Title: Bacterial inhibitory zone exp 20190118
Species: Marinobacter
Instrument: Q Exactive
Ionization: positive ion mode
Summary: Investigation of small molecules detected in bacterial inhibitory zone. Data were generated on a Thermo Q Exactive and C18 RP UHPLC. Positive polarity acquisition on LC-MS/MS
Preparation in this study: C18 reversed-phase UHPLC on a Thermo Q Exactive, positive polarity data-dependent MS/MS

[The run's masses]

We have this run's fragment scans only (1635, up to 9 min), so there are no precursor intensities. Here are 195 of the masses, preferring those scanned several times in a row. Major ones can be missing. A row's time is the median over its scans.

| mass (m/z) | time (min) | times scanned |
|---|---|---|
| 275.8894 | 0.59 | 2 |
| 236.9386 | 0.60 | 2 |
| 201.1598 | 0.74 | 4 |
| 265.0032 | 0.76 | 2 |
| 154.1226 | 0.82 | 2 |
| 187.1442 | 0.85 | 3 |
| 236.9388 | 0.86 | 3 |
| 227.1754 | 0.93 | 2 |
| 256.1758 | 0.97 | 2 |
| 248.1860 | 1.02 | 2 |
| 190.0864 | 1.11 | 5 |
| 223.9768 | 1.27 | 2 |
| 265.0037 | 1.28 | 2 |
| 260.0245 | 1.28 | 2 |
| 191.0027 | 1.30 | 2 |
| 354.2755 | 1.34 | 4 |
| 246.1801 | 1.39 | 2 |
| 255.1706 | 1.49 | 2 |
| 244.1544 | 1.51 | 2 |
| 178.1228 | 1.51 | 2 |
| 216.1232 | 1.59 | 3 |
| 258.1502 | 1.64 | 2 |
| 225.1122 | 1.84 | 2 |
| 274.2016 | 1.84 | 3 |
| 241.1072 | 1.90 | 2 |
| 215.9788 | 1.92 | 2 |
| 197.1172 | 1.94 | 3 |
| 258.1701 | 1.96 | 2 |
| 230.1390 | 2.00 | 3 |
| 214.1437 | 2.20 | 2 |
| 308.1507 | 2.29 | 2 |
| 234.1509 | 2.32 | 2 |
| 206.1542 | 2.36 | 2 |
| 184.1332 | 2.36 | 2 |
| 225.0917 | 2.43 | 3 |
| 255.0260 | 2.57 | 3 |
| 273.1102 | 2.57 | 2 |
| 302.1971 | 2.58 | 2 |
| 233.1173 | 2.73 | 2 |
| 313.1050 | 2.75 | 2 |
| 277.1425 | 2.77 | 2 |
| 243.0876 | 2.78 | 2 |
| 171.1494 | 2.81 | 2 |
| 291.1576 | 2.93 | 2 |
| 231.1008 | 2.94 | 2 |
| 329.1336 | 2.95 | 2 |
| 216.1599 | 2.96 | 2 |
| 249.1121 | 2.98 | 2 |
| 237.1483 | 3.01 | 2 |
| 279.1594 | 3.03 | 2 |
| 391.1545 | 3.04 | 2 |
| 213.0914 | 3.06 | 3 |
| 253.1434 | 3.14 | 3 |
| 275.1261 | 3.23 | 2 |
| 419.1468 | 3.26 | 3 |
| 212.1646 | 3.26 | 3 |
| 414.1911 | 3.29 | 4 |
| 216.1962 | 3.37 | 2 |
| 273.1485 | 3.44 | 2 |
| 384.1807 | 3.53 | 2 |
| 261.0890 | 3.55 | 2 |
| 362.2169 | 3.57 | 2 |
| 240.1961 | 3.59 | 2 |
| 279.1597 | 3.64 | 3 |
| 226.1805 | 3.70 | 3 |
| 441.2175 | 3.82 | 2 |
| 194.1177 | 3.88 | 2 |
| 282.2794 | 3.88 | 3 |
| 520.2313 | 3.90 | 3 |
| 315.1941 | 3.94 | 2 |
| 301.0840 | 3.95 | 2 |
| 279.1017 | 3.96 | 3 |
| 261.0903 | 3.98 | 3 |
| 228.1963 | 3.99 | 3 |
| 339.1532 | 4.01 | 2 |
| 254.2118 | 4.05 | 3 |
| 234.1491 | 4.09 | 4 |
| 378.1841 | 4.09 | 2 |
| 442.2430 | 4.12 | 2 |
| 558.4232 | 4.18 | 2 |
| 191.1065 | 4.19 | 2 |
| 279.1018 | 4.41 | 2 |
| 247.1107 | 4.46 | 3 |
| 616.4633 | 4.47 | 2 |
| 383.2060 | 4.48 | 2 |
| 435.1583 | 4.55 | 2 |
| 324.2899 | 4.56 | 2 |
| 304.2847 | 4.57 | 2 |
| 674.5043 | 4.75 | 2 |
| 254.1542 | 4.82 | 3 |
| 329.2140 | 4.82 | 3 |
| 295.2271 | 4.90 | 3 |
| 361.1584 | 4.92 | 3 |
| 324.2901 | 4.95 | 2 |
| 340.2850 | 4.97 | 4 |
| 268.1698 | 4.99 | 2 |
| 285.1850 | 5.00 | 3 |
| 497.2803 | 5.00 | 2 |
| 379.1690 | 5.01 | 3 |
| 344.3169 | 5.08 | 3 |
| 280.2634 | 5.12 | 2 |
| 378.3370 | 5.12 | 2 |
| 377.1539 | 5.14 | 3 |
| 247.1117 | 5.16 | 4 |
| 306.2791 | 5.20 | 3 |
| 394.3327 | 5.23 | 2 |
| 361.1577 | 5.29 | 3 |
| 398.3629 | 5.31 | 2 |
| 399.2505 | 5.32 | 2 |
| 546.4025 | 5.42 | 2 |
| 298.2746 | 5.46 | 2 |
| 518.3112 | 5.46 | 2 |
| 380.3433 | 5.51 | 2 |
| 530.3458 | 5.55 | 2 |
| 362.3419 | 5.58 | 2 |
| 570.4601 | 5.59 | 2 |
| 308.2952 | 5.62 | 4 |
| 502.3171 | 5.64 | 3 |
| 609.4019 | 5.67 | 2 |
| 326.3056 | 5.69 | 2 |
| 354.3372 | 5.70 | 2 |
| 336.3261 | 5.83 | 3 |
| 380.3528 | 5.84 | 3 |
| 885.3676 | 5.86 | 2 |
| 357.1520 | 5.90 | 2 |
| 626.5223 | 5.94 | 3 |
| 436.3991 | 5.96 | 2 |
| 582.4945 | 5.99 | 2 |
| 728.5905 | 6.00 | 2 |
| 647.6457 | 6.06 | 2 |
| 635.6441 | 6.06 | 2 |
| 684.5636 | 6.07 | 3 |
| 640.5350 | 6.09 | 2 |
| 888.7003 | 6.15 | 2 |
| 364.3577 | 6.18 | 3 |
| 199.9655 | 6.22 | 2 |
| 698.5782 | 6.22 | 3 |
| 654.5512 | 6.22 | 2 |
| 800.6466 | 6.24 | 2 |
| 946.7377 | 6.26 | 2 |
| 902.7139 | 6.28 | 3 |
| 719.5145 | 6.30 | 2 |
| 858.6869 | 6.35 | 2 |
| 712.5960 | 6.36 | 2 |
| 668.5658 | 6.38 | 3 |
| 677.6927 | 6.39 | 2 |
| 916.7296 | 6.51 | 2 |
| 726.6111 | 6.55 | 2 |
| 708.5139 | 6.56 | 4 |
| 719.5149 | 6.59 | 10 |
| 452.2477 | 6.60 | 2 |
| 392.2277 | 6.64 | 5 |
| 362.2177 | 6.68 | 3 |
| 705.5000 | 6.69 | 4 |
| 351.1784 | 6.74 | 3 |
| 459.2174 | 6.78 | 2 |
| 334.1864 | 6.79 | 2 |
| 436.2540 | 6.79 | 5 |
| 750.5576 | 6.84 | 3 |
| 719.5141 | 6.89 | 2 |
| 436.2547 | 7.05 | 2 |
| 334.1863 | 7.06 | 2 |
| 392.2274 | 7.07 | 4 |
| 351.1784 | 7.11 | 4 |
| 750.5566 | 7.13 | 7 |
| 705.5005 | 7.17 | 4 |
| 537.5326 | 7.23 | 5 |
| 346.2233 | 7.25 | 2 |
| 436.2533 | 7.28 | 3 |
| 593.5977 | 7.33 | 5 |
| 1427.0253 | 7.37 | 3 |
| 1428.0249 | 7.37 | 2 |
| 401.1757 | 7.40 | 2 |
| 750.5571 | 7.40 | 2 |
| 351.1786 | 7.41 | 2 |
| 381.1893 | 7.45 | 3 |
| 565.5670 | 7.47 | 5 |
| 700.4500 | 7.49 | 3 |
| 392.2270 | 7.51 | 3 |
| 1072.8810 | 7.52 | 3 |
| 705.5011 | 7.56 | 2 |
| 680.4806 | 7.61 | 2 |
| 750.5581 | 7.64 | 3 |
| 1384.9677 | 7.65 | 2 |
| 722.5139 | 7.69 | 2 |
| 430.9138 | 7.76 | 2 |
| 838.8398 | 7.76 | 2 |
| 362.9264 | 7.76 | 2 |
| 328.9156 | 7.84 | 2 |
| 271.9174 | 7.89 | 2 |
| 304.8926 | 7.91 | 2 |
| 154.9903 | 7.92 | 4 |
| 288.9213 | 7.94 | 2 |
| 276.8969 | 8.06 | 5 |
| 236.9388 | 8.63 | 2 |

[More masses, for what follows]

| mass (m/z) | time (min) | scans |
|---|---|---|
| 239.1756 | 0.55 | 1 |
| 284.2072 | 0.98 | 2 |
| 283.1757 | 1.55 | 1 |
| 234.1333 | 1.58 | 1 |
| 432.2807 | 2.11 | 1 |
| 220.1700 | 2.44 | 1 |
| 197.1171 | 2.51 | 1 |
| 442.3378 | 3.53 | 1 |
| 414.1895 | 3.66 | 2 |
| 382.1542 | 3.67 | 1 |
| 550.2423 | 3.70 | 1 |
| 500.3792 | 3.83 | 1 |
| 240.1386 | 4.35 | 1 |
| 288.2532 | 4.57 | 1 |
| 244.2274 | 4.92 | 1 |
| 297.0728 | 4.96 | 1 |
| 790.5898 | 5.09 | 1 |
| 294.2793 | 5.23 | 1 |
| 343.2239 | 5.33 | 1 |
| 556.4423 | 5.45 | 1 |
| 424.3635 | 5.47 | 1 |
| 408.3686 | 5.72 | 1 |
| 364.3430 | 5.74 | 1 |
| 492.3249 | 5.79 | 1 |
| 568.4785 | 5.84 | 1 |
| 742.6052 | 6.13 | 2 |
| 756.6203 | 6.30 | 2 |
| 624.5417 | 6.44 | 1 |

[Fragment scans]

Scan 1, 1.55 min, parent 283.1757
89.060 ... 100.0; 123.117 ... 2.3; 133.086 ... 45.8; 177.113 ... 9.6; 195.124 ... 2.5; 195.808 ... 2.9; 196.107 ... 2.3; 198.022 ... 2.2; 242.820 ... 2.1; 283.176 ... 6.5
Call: [M+H]+ of C12H26O7, probably Hexaethylene glycol, OCCOCCOCCOCCOCCOCCO. Class: Organooxygen compounds.
Candidates for C12H26O7 [M+H]+, with the chance of each:
Hexaethylene glycol, OCCOCCOCCOCCOCCOCCO 0.83
not listed 0.17

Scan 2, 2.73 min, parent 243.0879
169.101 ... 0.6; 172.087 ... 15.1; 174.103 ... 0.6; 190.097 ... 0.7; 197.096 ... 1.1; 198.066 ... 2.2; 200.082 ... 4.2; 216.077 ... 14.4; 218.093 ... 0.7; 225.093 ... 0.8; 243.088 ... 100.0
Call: Putatively lumichrome (C12H10N4O2, [M+H]+): c12nc3cc(C)c(C)cc3nc1nc(O)nc2O. Class: Pteridines and derivatives.

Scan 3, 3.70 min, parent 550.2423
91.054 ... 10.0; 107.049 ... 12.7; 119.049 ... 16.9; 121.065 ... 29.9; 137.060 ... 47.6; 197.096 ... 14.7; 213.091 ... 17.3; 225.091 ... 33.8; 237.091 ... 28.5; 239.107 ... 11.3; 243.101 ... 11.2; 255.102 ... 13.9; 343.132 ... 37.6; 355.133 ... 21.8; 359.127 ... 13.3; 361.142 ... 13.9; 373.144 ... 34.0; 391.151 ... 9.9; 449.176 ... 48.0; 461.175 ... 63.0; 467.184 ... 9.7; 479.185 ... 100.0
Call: [M+NH4]+ of C31H32O8; a weak lead is OCc1cc(Cc2cc(Cc3cc(CO)c(O)c(Cc4cccc(CO)c4O)c3)cc(CO)c2O)ccc1O or something close to it.

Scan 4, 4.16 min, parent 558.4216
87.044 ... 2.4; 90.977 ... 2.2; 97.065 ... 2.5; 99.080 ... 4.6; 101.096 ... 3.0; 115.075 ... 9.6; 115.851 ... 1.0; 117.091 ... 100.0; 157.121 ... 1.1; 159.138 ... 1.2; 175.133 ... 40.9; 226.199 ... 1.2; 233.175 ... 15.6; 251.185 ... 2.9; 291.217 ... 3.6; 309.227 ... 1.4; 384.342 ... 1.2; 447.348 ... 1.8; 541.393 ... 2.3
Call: Peaks explained: 233.175 C12H25O4+, 175.133 C9H19O3+, 117.091 C6H13O2+, 115.075 C6H11O2+, 99.080 C6H11O+. Tentatively PPG (9), CC(O)COC(C)COC(C)COC(C)COC(C)COC(C)COC(C)COC(C)COC(C)CO (C27H56O10, [M+NH4]+).
Candidates for C27H56O10 [M+NH4]+, with the chance of each:
PPG (9), CC(O)COC(C)COC(C)COC(C)COC(C)COC(C)COC(C)COC(C)COC(C)CO 0.67
not listed 0.33

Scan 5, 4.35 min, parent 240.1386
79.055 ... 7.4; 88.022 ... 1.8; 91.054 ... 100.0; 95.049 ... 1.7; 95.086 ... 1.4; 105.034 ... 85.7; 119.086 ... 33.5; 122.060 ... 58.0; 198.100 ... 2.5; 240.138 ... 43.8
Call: [M+H]+ of C16H17NO, probably N-[(2R)-1-phenylpropan-2-yl]benzamide, CC(Cc1ccccc1)NC(=O)c1ccccc1. Class: Benzene and substituted derivatives.
Candidates for C16H17NO [M+H]+, with the chance of each:
N-[(2R)-1-phenylpropan-2-yl]benzamide, CC(Cc1ccccc1)NC(=O)c1ccccc1 0.70
not listed 0.30

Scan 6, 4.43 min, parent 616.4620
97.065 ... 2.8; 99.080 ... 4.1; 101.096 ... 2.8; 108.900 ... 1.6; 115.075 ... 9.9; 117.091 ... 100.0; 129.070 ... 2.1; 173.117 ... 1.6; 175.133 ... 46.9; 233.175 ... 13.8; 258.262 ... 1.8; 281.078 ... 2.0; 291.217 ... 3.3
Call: PPG (10), CC(O)COC(C)COC(C)COC(C)COC(C)COC(C)COC(C)COC(C)COC(C)COC(C)CO or a close isomer (C30H62O11, [M+NH4]+). Class: Organooxygen compounds.
Candidates for C30H62O11 [M+NH4]+, with the chance of each:
PPG (10), CC(O)COC(C)COC(C)COC(C)COC(C)COC(C)COC(C)COC(C)COC(C)COC(C)CO 0.48
CC(O)COC(C)COC(C)COC(C)COC(C)COCC(C)OCC(C)OCC(C)OCC(C)OCC(C)O 0.10
not listed 0.42

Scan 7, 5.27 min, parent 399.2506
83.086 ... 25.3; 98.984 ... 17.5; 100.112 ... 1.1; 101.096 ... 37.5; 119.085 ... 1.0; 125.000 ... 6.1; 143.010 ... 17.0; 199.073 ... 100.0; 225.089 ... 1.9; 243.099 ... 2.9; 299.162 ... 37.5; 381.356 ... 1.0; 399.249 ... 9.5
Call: Level 2: Tri(butoxyethyl)phosphate | C18H39O7P | [M+H]+ | CCCCOCCOP(=O)(OCCOCCCC)OCCOCCCC. Compound class: Organic acids and derivatives > Organic phosphoric acids and derivatives.

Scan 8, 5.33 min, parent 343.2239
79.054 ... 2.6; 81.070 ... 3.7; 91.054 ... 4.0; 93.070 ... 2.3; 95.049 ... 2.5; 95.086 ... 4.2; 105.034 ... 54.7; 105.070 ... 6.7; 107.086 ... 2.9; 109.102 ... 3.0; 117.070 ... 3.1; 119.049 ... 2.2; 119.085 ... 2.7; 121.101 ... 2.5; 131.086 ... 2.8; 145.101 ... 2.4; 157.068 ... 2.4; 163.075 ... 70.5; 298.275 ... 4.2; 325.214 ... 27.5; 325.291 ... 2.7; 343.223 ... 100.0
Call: Tentatively Grindelic acid, CC1=CCC2C(C)(C)CCCC2(C)C12CCC(C)(CC(=O)O)O2 (C20H32O3, [M+Na]+). This scan alone may not settle the call.
Candidates for C20H32O3 [M+Na]+, with the chance of each:
Grindelic acid, CC1=CCC2C(C)(C)CCCC2(C)C12CCC(C)(CC(=O)O)O2 0.53
not listed 0.47

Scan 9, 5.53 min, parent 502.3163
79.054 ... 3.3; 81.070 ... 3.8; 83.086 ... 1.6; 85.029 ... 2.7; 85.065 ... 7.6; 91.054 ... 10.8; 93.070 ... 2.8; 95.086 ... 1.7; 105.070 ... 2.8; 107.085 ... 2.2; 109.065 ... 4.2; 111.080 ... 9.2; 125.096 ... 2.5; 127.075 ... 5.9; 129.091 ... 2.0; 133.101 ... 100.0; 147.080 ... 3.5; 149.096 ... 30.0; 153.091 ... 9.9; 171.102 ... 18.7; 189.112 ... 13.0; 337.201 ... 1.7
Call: [M+NH4]+ of C29H40O6; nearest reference CCCc1ccc(C2OC(C(O)CO)C3OC(c4ccc(CCC)cc4)OC(CCC)C3O2)cc1, or a close isomer.

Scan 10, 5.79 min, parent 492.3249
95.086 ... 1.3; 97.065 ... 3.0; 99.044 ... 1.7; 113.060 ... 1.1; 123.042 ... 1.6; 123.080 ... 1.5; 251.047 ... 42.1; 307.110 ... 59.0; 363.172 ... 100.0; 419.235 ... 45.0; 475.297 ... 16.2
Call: Tentatively bis(2,4-ditert-butylphenyl) hydrogen phosphate, CC(C)(C)c1ccc(OP(=O)(O)Oc2ccc(C(C)(C)C)cc2C(C)(C)C)c(C(C)(C)C)c1 (C28H43O4P, [M+NH4]+). Class: Organic phosphoric acids and derivatives.
Candidates for C28H43O4P [M+NH4]+, with the chance of each:
bis(2,4-ditert-butylphenyl) hydrogen phosphate, CC(C)(C)c1ccc(OP(=O)(O)Oc2ccc(C(C)(C)C)cc2C(C)(C)C)c(C(C)(C)C)c1 0.63
bis(2,6-ditert-butylphenyl) hydrogen phosphate, CC(C)(C)c1cccc(C(C)(C)C)c1OP(=O)(O)Oc1c(C(C)(C)C)cccc1C(C)(C)C 0.04
bis(3,5-ditert-butylphenyl) hydrogen phosphate, CC(C)(C)c1cc(OP(=O)(O)Oc2cc(C(C)(C)C)cc(C(C)(C)C)c2)cc(C(C)(C)C)c1 0.03
not listed 0.30

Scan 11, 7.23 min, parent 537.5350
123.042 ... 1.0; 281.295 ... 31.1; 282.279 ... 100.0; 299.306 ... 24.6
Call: [M+H]+ of C34H68N2O2; probably N-[2-(hexadecanoylamino)ethyl]hexadecanamide, CCCCCCCCCCCCCCCC(=O)NCCNC(=O)CCCCCCCCCCCCCCC or a near isomer.

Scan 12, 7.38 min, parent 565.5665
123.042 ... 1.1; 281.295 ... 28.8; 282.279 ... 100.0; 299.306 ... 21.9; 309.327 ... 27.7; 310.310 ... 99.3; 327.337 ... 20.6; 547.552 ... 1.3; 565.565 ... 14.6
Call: [M+H]+ of C36H72N2O2; probably N-[2-(hexadecanoylamino)ethyl]octadecanamide, CCCCCCCCCCCCCCCCCC(=O)NCCNC(=O)CCCCCCCCCCCCCCC or a near isomer. Class: Fatty Acyls.

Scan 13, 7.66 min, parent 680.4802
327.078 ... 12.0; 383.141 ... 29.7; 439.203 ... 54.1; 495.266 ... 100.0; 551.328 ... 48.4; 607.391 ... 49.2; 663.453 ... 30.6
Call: Fragment formulas: 495.266 C30H40O4P+, 439.203 C26H32O4P+. Tris(2,4-di-tert-butylphenyl)phosphate, CC(C)(C)c1ccc(OP(=O)(Oc2ccc(C(C)(C)C)cc2C(C)(C)C)Oc2ccc(C(C)(C)C)cc2C(C)(C)C)c(C(C)(C)C)c1 or a close isomer (C42H63O4P, [M+NH4]+). Class: Organic phosphoric acids and derivatives.
Candidates for C42H63O4P [M+NH4]+, with the chance of each:
Tris(2,4-di-tert-butylphenyl)phosphate, CC(C)(C)c1ccc(OP(=O)(Oc2ccc(C(C)(C)C)cc2C(C)(C)C)Oc2ccc(C(C)(C)C)cc2C(C)(C)C)c(C(C)(C)C)c1 0.42
not listed 0.58

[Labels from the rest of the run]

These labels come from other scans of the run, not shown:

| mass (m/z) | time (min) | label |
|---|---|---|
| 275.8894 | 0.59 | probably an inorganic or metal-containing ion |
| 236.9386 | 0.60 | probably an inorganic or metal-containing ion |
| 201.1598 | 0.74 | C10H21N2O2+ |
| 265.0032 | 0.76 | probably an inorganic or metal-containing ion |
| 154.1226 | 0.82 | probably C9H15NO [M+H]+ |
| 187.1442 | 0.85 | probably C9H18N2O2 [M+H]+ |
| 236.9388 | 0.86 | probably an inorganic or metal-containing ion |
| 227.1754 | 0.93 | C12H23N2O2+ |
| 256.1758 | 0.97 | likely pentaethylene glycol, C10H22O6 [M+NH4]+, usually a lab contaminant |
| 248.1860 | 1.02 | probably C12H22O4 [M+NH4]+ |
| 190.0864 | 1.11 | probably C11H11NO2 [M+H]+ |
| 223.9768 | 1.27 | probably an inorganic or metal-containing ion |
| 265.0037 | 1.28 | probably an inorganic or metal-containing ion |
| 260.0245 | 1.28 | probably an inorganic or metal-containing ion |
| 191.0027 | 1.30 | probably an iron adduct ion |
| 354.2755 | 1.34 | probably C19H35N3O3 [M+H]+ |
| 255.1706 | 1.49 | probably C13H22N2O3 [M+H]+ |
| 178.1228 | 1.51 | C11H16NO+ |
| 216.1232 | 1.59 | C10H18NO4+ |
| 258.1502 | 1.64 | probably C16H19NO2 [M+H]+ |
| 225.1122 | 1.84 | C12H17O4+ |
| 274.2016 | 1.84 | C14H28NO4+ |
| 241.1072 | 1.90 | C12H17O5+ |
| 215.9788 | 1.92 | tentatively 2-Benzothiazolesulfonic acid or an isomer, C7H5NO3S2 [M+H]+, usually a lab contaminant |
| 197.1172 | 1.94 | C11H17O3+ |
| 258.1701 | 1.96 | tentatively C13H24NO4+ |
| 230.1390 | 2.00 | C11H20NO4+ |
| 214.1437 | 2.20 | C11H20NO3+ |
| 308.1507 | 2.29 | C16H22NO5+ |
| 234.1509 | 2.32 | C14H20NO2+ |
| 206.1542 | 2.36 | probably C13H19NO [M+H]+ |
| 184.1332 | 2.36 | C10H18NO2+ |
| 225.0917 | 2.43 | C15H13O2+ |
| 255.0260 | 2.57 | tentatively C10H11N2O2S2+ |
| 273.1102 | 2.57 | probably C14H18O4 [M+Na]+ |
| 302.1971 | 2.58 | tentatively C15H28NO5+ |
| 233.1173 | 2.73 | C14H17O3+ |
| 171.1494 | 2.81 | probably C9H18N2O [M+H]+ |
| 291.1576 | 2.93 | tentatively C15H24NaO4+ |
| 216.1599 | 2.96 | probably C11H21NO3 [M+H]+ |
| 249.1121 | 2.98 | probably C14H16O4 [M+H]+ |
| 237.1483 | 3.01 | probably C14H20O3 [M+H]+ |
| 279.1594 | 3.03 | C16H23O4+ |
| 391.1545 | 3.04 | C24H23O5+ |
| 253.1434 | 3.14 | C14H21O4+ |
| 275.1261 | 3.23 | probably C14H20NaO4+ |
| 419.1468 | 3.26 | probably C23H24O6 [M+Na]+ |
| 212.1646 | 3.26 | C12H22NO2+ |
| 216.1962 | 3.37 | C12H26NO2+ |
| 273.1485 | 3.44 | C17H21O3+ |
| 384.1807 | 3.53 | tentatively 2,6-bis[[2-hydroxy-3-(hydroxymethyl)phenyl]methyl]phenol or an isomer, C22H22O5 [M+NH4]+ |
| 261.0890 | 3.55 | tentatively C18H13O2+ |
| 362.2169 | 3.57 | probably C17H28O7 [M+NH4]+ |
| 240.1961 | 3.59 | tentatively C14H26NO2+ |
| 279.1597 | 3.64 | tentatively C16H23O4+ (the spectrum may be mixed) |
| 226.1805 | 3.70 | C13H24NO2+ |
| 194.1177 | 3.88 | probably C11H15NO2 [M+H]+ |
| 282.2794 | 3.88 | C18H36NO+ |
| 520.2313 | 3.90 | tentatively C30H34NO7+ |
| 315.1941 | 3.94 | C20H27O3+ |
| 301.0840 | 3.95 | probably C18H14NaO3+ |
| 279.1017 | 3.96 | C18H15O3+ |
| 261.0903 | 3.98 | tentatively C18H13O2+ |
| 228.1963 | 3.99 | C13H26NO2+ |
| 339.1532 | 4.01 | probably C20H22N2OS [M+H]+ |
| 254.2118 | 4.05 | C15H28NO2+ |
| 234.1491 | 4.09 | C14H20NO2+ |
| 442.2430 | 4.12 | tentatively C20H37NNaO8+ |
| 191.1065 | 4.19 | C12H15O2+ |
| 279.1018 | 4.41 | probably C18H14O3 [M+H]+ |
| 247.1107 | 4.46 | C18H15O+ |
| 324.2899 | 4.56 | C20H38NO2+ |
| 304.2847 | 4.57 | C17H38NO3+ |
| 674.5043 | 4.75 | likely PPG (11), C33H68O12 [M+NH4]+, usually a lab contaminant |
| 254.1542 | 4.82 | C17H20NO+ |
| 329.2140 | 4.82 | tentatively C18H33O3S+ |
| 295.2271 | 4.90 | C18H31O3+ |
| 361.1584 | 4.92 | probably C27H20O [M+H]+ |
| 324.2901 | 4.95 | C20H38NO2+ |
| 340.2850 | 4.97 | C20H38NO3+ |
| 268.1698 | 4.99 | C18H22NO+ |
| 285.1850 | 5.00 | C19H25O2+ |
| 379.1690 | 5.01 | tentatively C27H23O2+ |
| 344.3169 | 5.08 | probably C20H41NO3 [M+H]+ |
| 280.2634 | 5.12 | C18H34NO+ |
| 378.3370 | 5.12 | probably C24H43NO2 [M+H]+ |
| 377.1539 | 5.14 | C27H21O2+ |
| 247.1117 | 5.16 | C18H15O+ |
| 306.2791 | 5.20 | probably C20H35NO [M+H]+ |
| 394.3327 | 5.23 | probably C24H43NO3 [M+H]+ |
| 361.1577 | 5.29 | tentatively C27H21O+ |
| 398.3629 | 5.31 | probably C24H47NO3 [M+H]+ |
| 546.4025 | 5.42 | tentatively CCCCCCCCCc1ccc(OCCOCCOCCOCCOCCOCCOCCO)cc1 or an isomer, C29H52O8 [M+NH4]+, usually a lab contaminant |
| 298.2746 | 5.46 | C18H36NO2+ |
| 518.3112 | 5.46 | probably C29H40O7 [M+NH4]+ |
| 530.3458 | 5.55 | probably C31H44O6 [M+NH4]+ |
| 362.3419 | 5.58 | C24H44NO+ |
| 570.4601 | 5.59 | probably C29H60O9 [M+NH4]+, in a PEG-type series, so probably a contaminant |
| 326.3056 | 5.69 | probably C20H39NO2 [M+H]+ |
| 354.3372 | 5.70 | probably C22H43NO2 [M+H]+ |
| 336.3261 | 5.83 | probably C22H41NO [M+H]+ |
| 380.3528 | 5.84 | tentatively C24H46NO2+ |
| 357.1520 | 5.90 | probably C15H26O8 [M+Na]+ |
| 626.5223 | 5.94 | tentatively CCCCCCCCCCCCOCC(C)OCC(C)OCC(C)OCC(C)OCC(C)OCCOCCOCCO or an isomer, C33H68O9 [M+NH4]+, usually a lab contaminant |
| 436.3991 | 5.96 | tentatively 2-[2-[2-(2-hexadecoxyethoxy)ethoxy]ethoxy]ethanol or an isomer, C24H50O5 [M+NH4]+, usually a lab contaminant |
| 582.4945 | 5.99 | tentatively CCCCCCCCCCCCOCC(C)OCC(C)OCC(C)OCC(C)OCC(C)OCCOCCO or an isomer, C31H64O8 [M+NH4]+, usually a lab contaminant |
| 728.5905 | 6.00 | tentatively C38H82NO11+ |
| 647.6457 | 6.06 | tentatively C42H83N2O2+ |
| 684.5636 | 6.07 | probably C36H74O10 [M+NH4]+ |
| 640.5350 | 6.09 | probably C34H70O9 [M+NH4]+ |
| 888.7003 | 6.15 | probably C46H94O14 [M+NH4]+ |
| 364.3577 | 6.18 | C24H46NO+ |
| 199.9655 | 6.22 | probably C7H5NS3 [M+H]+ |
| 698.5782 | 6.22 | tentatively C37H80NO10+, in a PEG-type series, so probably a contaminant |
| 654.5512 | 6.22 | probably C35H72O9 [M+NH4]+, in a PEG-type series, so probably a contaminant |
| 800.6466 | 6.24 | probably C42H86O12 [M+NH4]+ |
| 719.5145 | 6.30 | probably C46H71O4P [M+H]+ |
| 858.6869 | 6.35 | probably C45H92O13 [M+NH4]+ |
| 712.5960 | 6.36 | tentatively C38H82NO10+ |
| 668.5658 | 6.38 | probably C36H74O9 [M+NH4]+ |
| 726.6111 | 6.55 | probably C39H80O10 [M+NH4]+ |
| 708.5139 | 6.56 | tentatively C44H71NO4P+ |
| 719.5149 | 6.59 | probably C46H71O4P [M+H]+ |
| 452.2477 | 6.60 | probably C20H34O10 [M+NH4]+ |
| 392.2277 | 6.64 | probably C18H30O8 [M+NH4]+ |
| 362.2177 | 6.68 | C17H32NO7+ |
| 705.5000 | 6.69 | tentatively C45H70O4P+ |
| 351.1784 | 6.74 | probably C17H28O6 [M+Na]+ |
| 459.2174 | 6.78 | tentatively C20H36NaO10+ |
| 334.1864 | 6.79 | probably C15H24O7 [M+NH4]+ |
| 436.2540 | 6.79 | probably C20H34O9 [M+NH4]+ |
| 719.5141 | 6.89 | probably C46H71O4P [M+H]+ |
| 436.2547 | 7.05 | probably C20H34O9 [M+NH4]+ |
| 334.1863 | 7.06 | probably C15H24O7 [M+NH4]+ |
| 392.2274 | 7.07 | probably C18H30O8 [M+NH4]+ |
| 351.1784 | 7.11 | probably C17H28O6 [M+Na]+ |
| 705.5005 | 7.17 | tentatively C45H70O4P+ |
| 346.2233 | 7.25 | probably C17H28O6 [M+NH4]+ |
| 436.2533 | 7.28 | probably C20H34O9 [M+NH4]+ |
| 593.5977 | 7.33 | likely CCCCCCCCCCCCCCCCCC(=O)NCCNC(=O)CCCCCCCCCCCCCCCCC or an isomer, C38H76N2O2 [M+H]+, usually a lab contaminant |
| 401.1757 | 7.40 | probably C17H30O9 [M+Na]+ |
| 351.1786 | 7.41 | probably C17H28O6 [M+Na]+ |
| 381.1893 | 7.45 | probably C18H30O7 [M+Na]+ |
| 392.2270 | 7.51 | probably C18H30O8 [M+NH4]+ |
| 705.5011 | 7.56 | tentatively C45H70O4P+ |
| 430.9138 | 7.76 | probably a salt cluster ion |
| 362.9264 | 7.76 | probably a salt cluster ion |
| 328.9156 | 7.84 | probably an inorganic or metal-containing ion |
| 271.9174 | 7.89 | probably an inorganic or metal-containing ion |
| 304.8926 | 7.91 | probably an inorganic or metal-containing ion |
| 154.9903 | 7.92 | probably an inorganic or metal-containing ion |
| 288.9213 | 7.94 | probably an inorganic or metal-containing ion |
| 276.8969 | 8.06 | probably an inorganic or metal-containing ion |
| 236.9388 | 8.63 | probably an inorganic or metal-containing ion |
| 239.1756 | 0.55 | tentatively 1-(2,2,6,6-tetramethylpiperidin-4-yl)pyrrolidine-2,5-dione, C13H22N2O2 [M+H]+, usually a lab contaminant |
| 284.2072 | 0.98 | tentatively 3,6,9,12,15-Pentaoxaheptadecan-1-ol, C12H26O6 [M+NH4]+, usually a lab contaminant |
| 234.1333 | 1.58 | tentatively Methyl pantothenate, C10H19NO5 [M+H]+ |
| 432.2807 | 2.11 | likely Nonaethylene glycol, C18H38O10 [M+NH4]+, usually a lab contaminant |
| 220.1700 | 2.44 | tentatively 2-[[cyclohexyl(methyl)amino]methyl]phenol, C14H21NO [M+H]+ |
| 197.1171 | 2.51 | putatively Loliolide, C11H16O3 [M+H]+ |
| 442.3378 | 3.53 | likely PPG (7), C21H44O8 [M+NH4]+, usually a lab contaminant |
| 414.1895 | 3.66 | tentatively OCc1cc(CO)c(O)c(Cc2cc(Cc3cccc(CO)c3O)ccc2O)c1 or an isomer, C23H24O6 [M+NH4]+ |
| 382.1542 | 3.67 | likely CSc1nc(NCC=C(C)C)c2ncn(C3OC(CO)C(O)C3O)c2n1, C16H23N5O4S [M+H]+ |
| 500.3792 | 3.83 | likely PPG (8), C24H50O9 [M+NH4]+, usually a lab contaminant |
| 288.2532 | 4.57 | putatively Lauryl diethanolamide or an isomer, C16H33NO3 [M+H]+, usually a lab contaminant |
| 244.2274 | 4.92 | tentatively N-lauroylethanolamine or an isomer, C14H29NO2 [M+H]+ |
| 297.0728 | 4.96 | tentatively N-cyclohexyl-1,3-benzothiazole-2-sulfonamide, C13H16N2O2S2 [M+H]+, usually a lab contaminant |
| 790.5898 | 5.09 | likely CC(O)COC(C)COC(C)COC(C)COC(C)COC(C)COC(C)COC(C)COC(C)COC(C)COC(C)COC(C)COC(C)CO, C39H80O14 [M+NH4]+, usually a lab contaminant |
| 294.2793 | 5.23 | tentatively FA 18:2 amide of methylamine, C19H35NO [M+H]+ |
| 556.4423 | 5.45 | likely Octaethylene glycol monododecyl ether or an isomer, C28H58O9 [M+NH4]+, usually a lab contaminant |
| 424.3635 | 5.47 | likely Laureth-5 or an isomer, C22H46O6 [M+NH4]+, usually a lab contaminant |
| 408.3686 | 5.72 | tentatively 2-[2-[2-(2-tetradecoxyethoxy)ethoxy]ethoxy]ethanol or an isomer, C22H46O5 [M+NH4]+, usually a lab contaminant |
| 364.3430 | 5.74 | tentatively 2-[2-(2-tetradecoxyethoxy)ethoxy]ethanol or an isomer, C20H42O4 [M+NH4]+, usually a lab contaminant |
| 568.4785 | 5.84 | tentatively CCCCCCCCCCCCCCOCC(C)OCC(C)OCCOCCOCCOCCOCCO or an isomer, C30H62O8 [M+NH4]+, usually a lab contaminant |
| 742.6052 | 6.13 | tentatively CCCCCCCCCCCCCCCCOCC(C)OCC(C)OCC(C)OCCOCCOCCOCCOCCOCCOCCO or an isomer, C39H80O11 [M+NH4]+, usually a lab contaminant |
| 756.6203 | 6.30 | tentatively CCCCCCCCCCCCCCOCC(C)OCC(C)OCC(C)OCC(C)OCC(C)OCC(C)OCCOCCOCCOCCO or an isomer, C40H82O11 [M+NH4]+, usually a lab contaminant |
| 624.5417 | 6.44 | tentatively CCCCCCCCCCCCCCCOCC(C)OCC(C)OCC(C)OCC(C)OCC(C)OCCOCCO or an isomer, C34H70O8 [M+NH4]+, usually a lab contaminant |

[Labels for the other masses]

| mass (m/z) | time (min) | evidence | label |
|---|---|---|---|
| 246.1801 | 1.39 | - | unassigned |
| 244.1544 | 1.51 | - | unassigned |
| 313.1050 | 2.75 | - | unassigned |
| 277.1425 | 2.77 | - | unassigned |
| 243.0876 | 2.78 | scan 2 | putatively lumichrome, C12H10N4O2 [M+H]+ |
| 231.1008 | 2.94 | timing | probably [M+H-H2O]+ of the molecule that gives 249.1121 (C14H16O4) |
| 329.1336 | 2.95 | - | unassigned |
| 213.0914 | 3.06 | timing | probably [M+H-2H2O]+ of the molecule that gives 249.1121 (C14H16O4) |
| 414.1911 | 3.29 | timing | probably [M+NH4]+ of the molecule that gives 419.1468 (C23H24O6) |
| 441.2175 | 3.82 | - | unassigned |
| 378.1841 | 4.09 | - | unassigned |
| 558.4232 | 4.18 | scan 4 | tentatively PPG (9), C27H56O10 [M+NH4]+, usually a lab contaminant |
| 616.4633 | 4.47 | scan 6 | PPG (10) or an isomer, C30H62O11 [M+NH4]+, usually a lab contaminant |
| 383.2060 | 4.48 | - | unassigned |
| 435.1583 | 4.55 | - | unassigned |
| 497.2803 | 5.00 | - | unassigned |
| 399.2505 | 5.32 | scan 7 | putatively Tri(butoxyethyl)phosphate, C18H39O7P [M+H]+, usually a lab contaminant |
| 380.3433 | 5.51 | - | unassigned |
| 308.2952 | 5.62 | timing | probably [M+H-H2O]+ of the molecule that gives 326.3056 (C20H39NO2) |
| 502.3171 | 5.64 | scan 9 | tentatively CCCc1ccc(C2OC(C(O)CO)C3OC(c4ccc(CCC)cc4)OC(CCC)C3O2)cc1 or an isomer, C29H40O6 [M+NH4]+ |
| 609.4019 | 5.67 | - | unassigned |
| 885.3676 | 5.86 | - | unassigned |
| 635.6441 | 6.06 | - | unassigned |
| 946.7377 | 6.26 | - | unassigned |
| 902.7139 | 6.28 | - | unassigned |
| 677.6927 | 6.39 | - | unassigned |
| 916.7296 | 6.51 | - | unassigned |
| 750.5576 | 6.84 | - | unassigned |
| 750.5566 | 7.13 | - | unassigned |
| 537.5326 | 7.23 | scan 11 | likely N-[2-(hexadecanoylamino)ethyl]hexadecanamide or an isomer, C34H68N2O2 [M+H]+, usually a lab contaminant |
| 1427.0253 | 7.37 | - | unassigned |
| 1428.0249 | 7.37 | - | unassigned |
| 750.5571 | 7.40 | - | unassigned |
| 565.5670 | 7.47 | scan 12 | likely N-[2-(hexadecanoylamino)ethyl]octadecanamide or an isomer, C36H72N2O2 [M+H]+, usually a lab contaminant |
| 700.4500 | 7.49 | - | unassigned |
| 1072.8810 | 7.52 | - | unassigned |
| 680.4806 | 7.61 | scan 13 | Tris(2,4-di-tert-butylphenyl)phosphate or an isomer, C42H63O4P [M+NH4]+, usually a lab contaminant |
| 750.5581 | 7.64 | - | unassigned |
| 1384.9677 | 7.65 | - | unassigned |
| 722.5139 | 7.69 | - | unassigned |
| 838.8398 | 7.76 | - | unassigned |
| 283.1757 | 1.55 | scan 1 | likely Hexaethylene glycol, C12H26O7 [M+H]+, usually a lab contaminant |
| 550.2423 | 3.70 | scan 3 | tentatively OCc1cc(Cc2cc(Cc3cc(CO)c(O)c(Cc4cccc(CO)c4O)c3)cc(CO)c2O)ccc1O or an isomer, C31H32O8 [M+NH4]+ |
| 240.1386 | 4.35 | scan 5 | likely N-[(2R)-1-phenylpropan-2-yl]benzamide, C16H17NO [M+H]+ |
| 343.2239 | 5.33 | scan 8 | tentatively Grindelic acid, C20H32O3 [M+Na]+ |
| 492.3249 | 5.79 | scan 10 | tentatively bis(2,4-ditert-butylphenyl) hydrogen phosphate, C28H43O4P [M+NH4]+, usually a lab contaminant |

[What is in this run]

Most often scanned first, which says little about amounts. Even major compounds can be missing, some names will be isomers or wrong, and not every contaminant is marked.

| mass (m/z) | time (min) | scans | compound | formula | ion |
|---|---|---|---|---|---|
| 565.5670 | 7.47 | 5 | likely N-[2-(hexadecanoylamino)ethyl]octadecanamide or an isomer, usually a lab contaminant | C36H72N2O2 | [M+H]+ |
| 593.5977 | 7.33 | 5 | likely CCCCCCCCCCCCCCCCCC(=O)NCCNC(=O)CCCCCCCCCCCCCCCCC or an isomer, usually a lab contaminant | C38H76N2O2 | [M+H]+ |
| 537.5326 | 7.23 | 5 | likely N-[2-(hexadecanoylamino)ethyl]hexadecanamide or an isomer, usually a lab contaminant | C34H68N2O2 | [M+H]+ |
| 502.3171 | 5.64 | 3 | tentatively CCCc1ccc(C2OC(C(O)CO)C3OC(c4ccc(CCC)cc4)OC(CCC)C3O2)cc1 or an isomer | C29H40O6 | [M+NH4]+ |
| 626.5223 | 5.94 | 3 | tentatively CCCCCCCCCCCCOCC(C)OCC(C)OCC(C)OCC(C)OCC(C)OCCOCCOCCO or an isomer, usually a lab contaminant | C33H68O9 | [M+NH4]+ |
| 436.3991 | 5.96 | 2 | tentatively 2-[2-[2-(2-hexadecoxyethoxy)ethoxy]ethoxy]ethanol or an isomer, usually a lab contaminant | C24H50O5 | [M+NH4]+ |
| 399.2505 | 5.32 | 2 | putatively Tri(butoxyethyl)phosphate, usually a lab contaminant | C18H39O7P | [M+H]+ |
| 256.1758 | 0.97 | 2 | likely pentaethylene glycol, usually a lab contaminant | C10H22O6 | [M+NH4]+ |
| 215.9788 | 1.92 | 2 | tentatively 2-Benzothiazolesulfonic acid or an isomer, usually a lab contaminant | C7H5NO3S2 | [M+H]+ |
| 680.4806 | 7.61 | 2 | Tris(2,4-di-tert-butylphenyl)phosphate or an isomer, usually a lab contaminant | C42H63O4P | [M+NH4]+ |
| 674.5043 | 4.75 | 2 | likely PPG (11), usually a lab contaminant | C33H68O12 | [M+NH4]+ |
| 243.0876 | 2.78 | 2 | putatively lumichrome | C12H10N4O2 | [M+H]+ |
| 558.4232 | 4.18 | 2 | tentatively PPG (9), usually a lab contaminant | C27H56O10 | [M+NH4]+ |
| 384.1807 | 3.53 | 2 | tentatively 2,6-bis[[2-hydroxy-3-(hydroxymethyl)phenyl]methyl]phenol or an isomer | C22H22O5 | [M+NH4]+ |
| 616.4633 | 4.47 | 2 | PPG (10) or an isomer, usually a lab contaminant | C30H62O11 | [M+NH4]+ |
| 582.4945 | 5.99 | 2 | tentatively CCCCCCCCCCCCOCC(C)OCC(C)OCC(C)OCC(C)OCC(C)OCCOCCO or an isomer, usually a lab contaminant | C31H64O8 | [M+NH4]+ |
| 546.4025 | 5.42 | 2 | tentatively CCCCCCCCCc1ccc(OCCOCCOCCOCCOCCOCCOCCO)cc1 or an isomer, usually a lab contaminant | C29H52O8 | [M+NH4]+ |
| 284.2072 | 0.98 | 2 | tentatively 3,6,9,12,15-Pentaoxaheptadecan-1-ol, usually a lab contaminant | C12H26O6 | [M+NH4]+ |
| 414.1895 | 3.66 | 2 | tentatively OCc1cc(CO)c(O)c(Cc2cc(Cc3cccc(CO)c3O)ccc2O)c1 or an isomer | C23H24O6 | [M+NH4]+ |
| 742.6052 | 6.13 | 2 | tentatively CCCCCCCCCCCCCCCCOCC(C)OCC(C)OCC(C)OCCOCCOCCOCCOCCOCCOCCO or an isomer, usually a lab contaminant | C39H80O11 | [M+NH4]+ |
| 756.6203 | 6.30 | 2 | tentatively CCCCCCCCCCCCCCOCC(C)OCC(C)OCC(C)OCC(C)OCC(C)OCC(C)OCCOCCOCCOCCO or an isomer, usually a lab contaminant | C40H82O11 | [M+NH4]+ |
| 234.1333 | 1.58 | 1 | tentatively Methyl pantothenate | C10H19NO5 | [M+H]+ |
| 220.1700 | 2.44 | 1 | tentatively 2-[[cyclohexyl(methyl)amino]methyl]phenol | C14H21NO | [M+H]+ |
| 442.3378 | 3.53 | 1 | likely PPG (7), usually a lab contaminant | C21H44O8 | [M+NH4]+ |
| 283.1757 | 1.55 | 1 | likely Hexaethylene glycol, usually a lab contaminant | C12H26O7 | [M+H]+ |
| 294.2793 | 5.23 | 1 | tentatively FA 18:2 amide of methylamine | C19H35NO | [M+H]+ |
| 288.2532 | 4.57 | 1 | putatively Lauryl diethanolamide or an isomer, usually a lab contaminant | C16H33NO3 | [M+H]+ |
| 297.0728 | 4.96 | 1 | tentatively N-cyclohexyl-1,3-benzothiazole-2-sulfonamide, usually a lab contaminant | C13H16N2O2S2 | [M+H]+ |
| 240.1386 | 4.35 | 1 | likely N-[(2R)-1-phenylpropan-2-yl]benzamide | C16H17NO | [M+H]+ |
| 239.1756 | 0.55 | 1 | tentatively 1-(2,2,6,6-tetramethylpiperidin-4-yl)pyrrolidine-2,5-dione, usually a lab contaminant | C13H22N2O2 | [M+H]+ |
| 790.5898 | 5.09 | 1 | likely CC(O)COC(C)COC(C)COC(C)COC(C)COC(C)COC(C)COC(C)COC(C)COC(C)COC(C)COC(C)COC(C)CO, usually a lab contaminant | C39H80O14 | [M+NH4]+ |
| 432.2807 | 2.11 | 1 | likely Nonaethylene glycol, usually a lab contaminant | C18H38O10 | [M+NH4]+ |
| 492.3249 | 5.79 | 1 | tentatively bis(2,4-ditert-butylphenyl) hydrogen phosphate, usually a lab contaminant | C28H43O4P | [M+NH4]+ |
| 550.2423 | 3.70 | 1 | tentatively OCc1cc(Cc2cc(Cc3cc(CO)c(O)c(Cc4cccc(CO)c4O)c3)cc(CO)c2O)ccc1O or an isomer | C31H32O8 | [M+NH4]+ |
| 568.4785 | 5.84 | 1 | tentatively CCCCCCCCCCCCCCOCC(C)OCC(C)OCCOCCOCCOCCOCCO or an isomer, usually a lab contaminant | C30H62O8 | [M+NH4]+ |
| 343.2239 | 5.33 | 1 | tentatively Grindelic acid | C20H32O3 | [M+Na]+ |
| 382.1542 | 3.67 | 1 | likely CSc1nc(NCC=C(C)C)c2ncn(C3OC(CO)C(O)C3O)c2n1 | C16H23N5O4S | [M+H]+ |
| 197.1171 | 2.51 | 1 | putatively Loliolide | C11H16O3 | [M+H]+ |
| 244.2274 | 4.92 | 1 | tentatively N-lauroylethanolamine or an isomer | C14H29NO2 | [M+H]+ |
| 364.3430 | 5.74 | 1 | tentatively 2-[2-(2-tetradecoxyethoxy)ethoxy]ethanol or an isomer, usually a lab contaminant | C20H42O4 | [M+NH4]+ |
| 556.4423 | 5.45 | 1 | likely Octaethylene glycol monododecyl ether or an isomer, usually a lab contaminant | C28H58O9 | [M+NH4]+ |
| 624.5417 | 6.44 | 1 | tentatively CCCCCCCCCCCCCCCOCC(C)OCC(C)OCC(C)OCC(C)OCC(C)OCCOCCO or an isomer, usually a lab contaminant | C34H70O8 | [M+NH4]+ |
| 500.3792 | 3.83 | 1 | likely PPG (8), usually a lab contaminant | C24H50O9 | [M+NH4]+ |
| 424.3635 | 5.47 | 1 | likely Laureth-5 or an isomer, usually a lab contaminant | C22H46O6 | [M+NH4]+ |
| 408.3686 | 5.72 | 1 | tentatively 2-[2-[2-(2-tetradecoxyethoxy)ethoxy]ethoxy]ethanol or an isomer, usually a lab contaminant | C22H46O5 | [M+NH4]+ |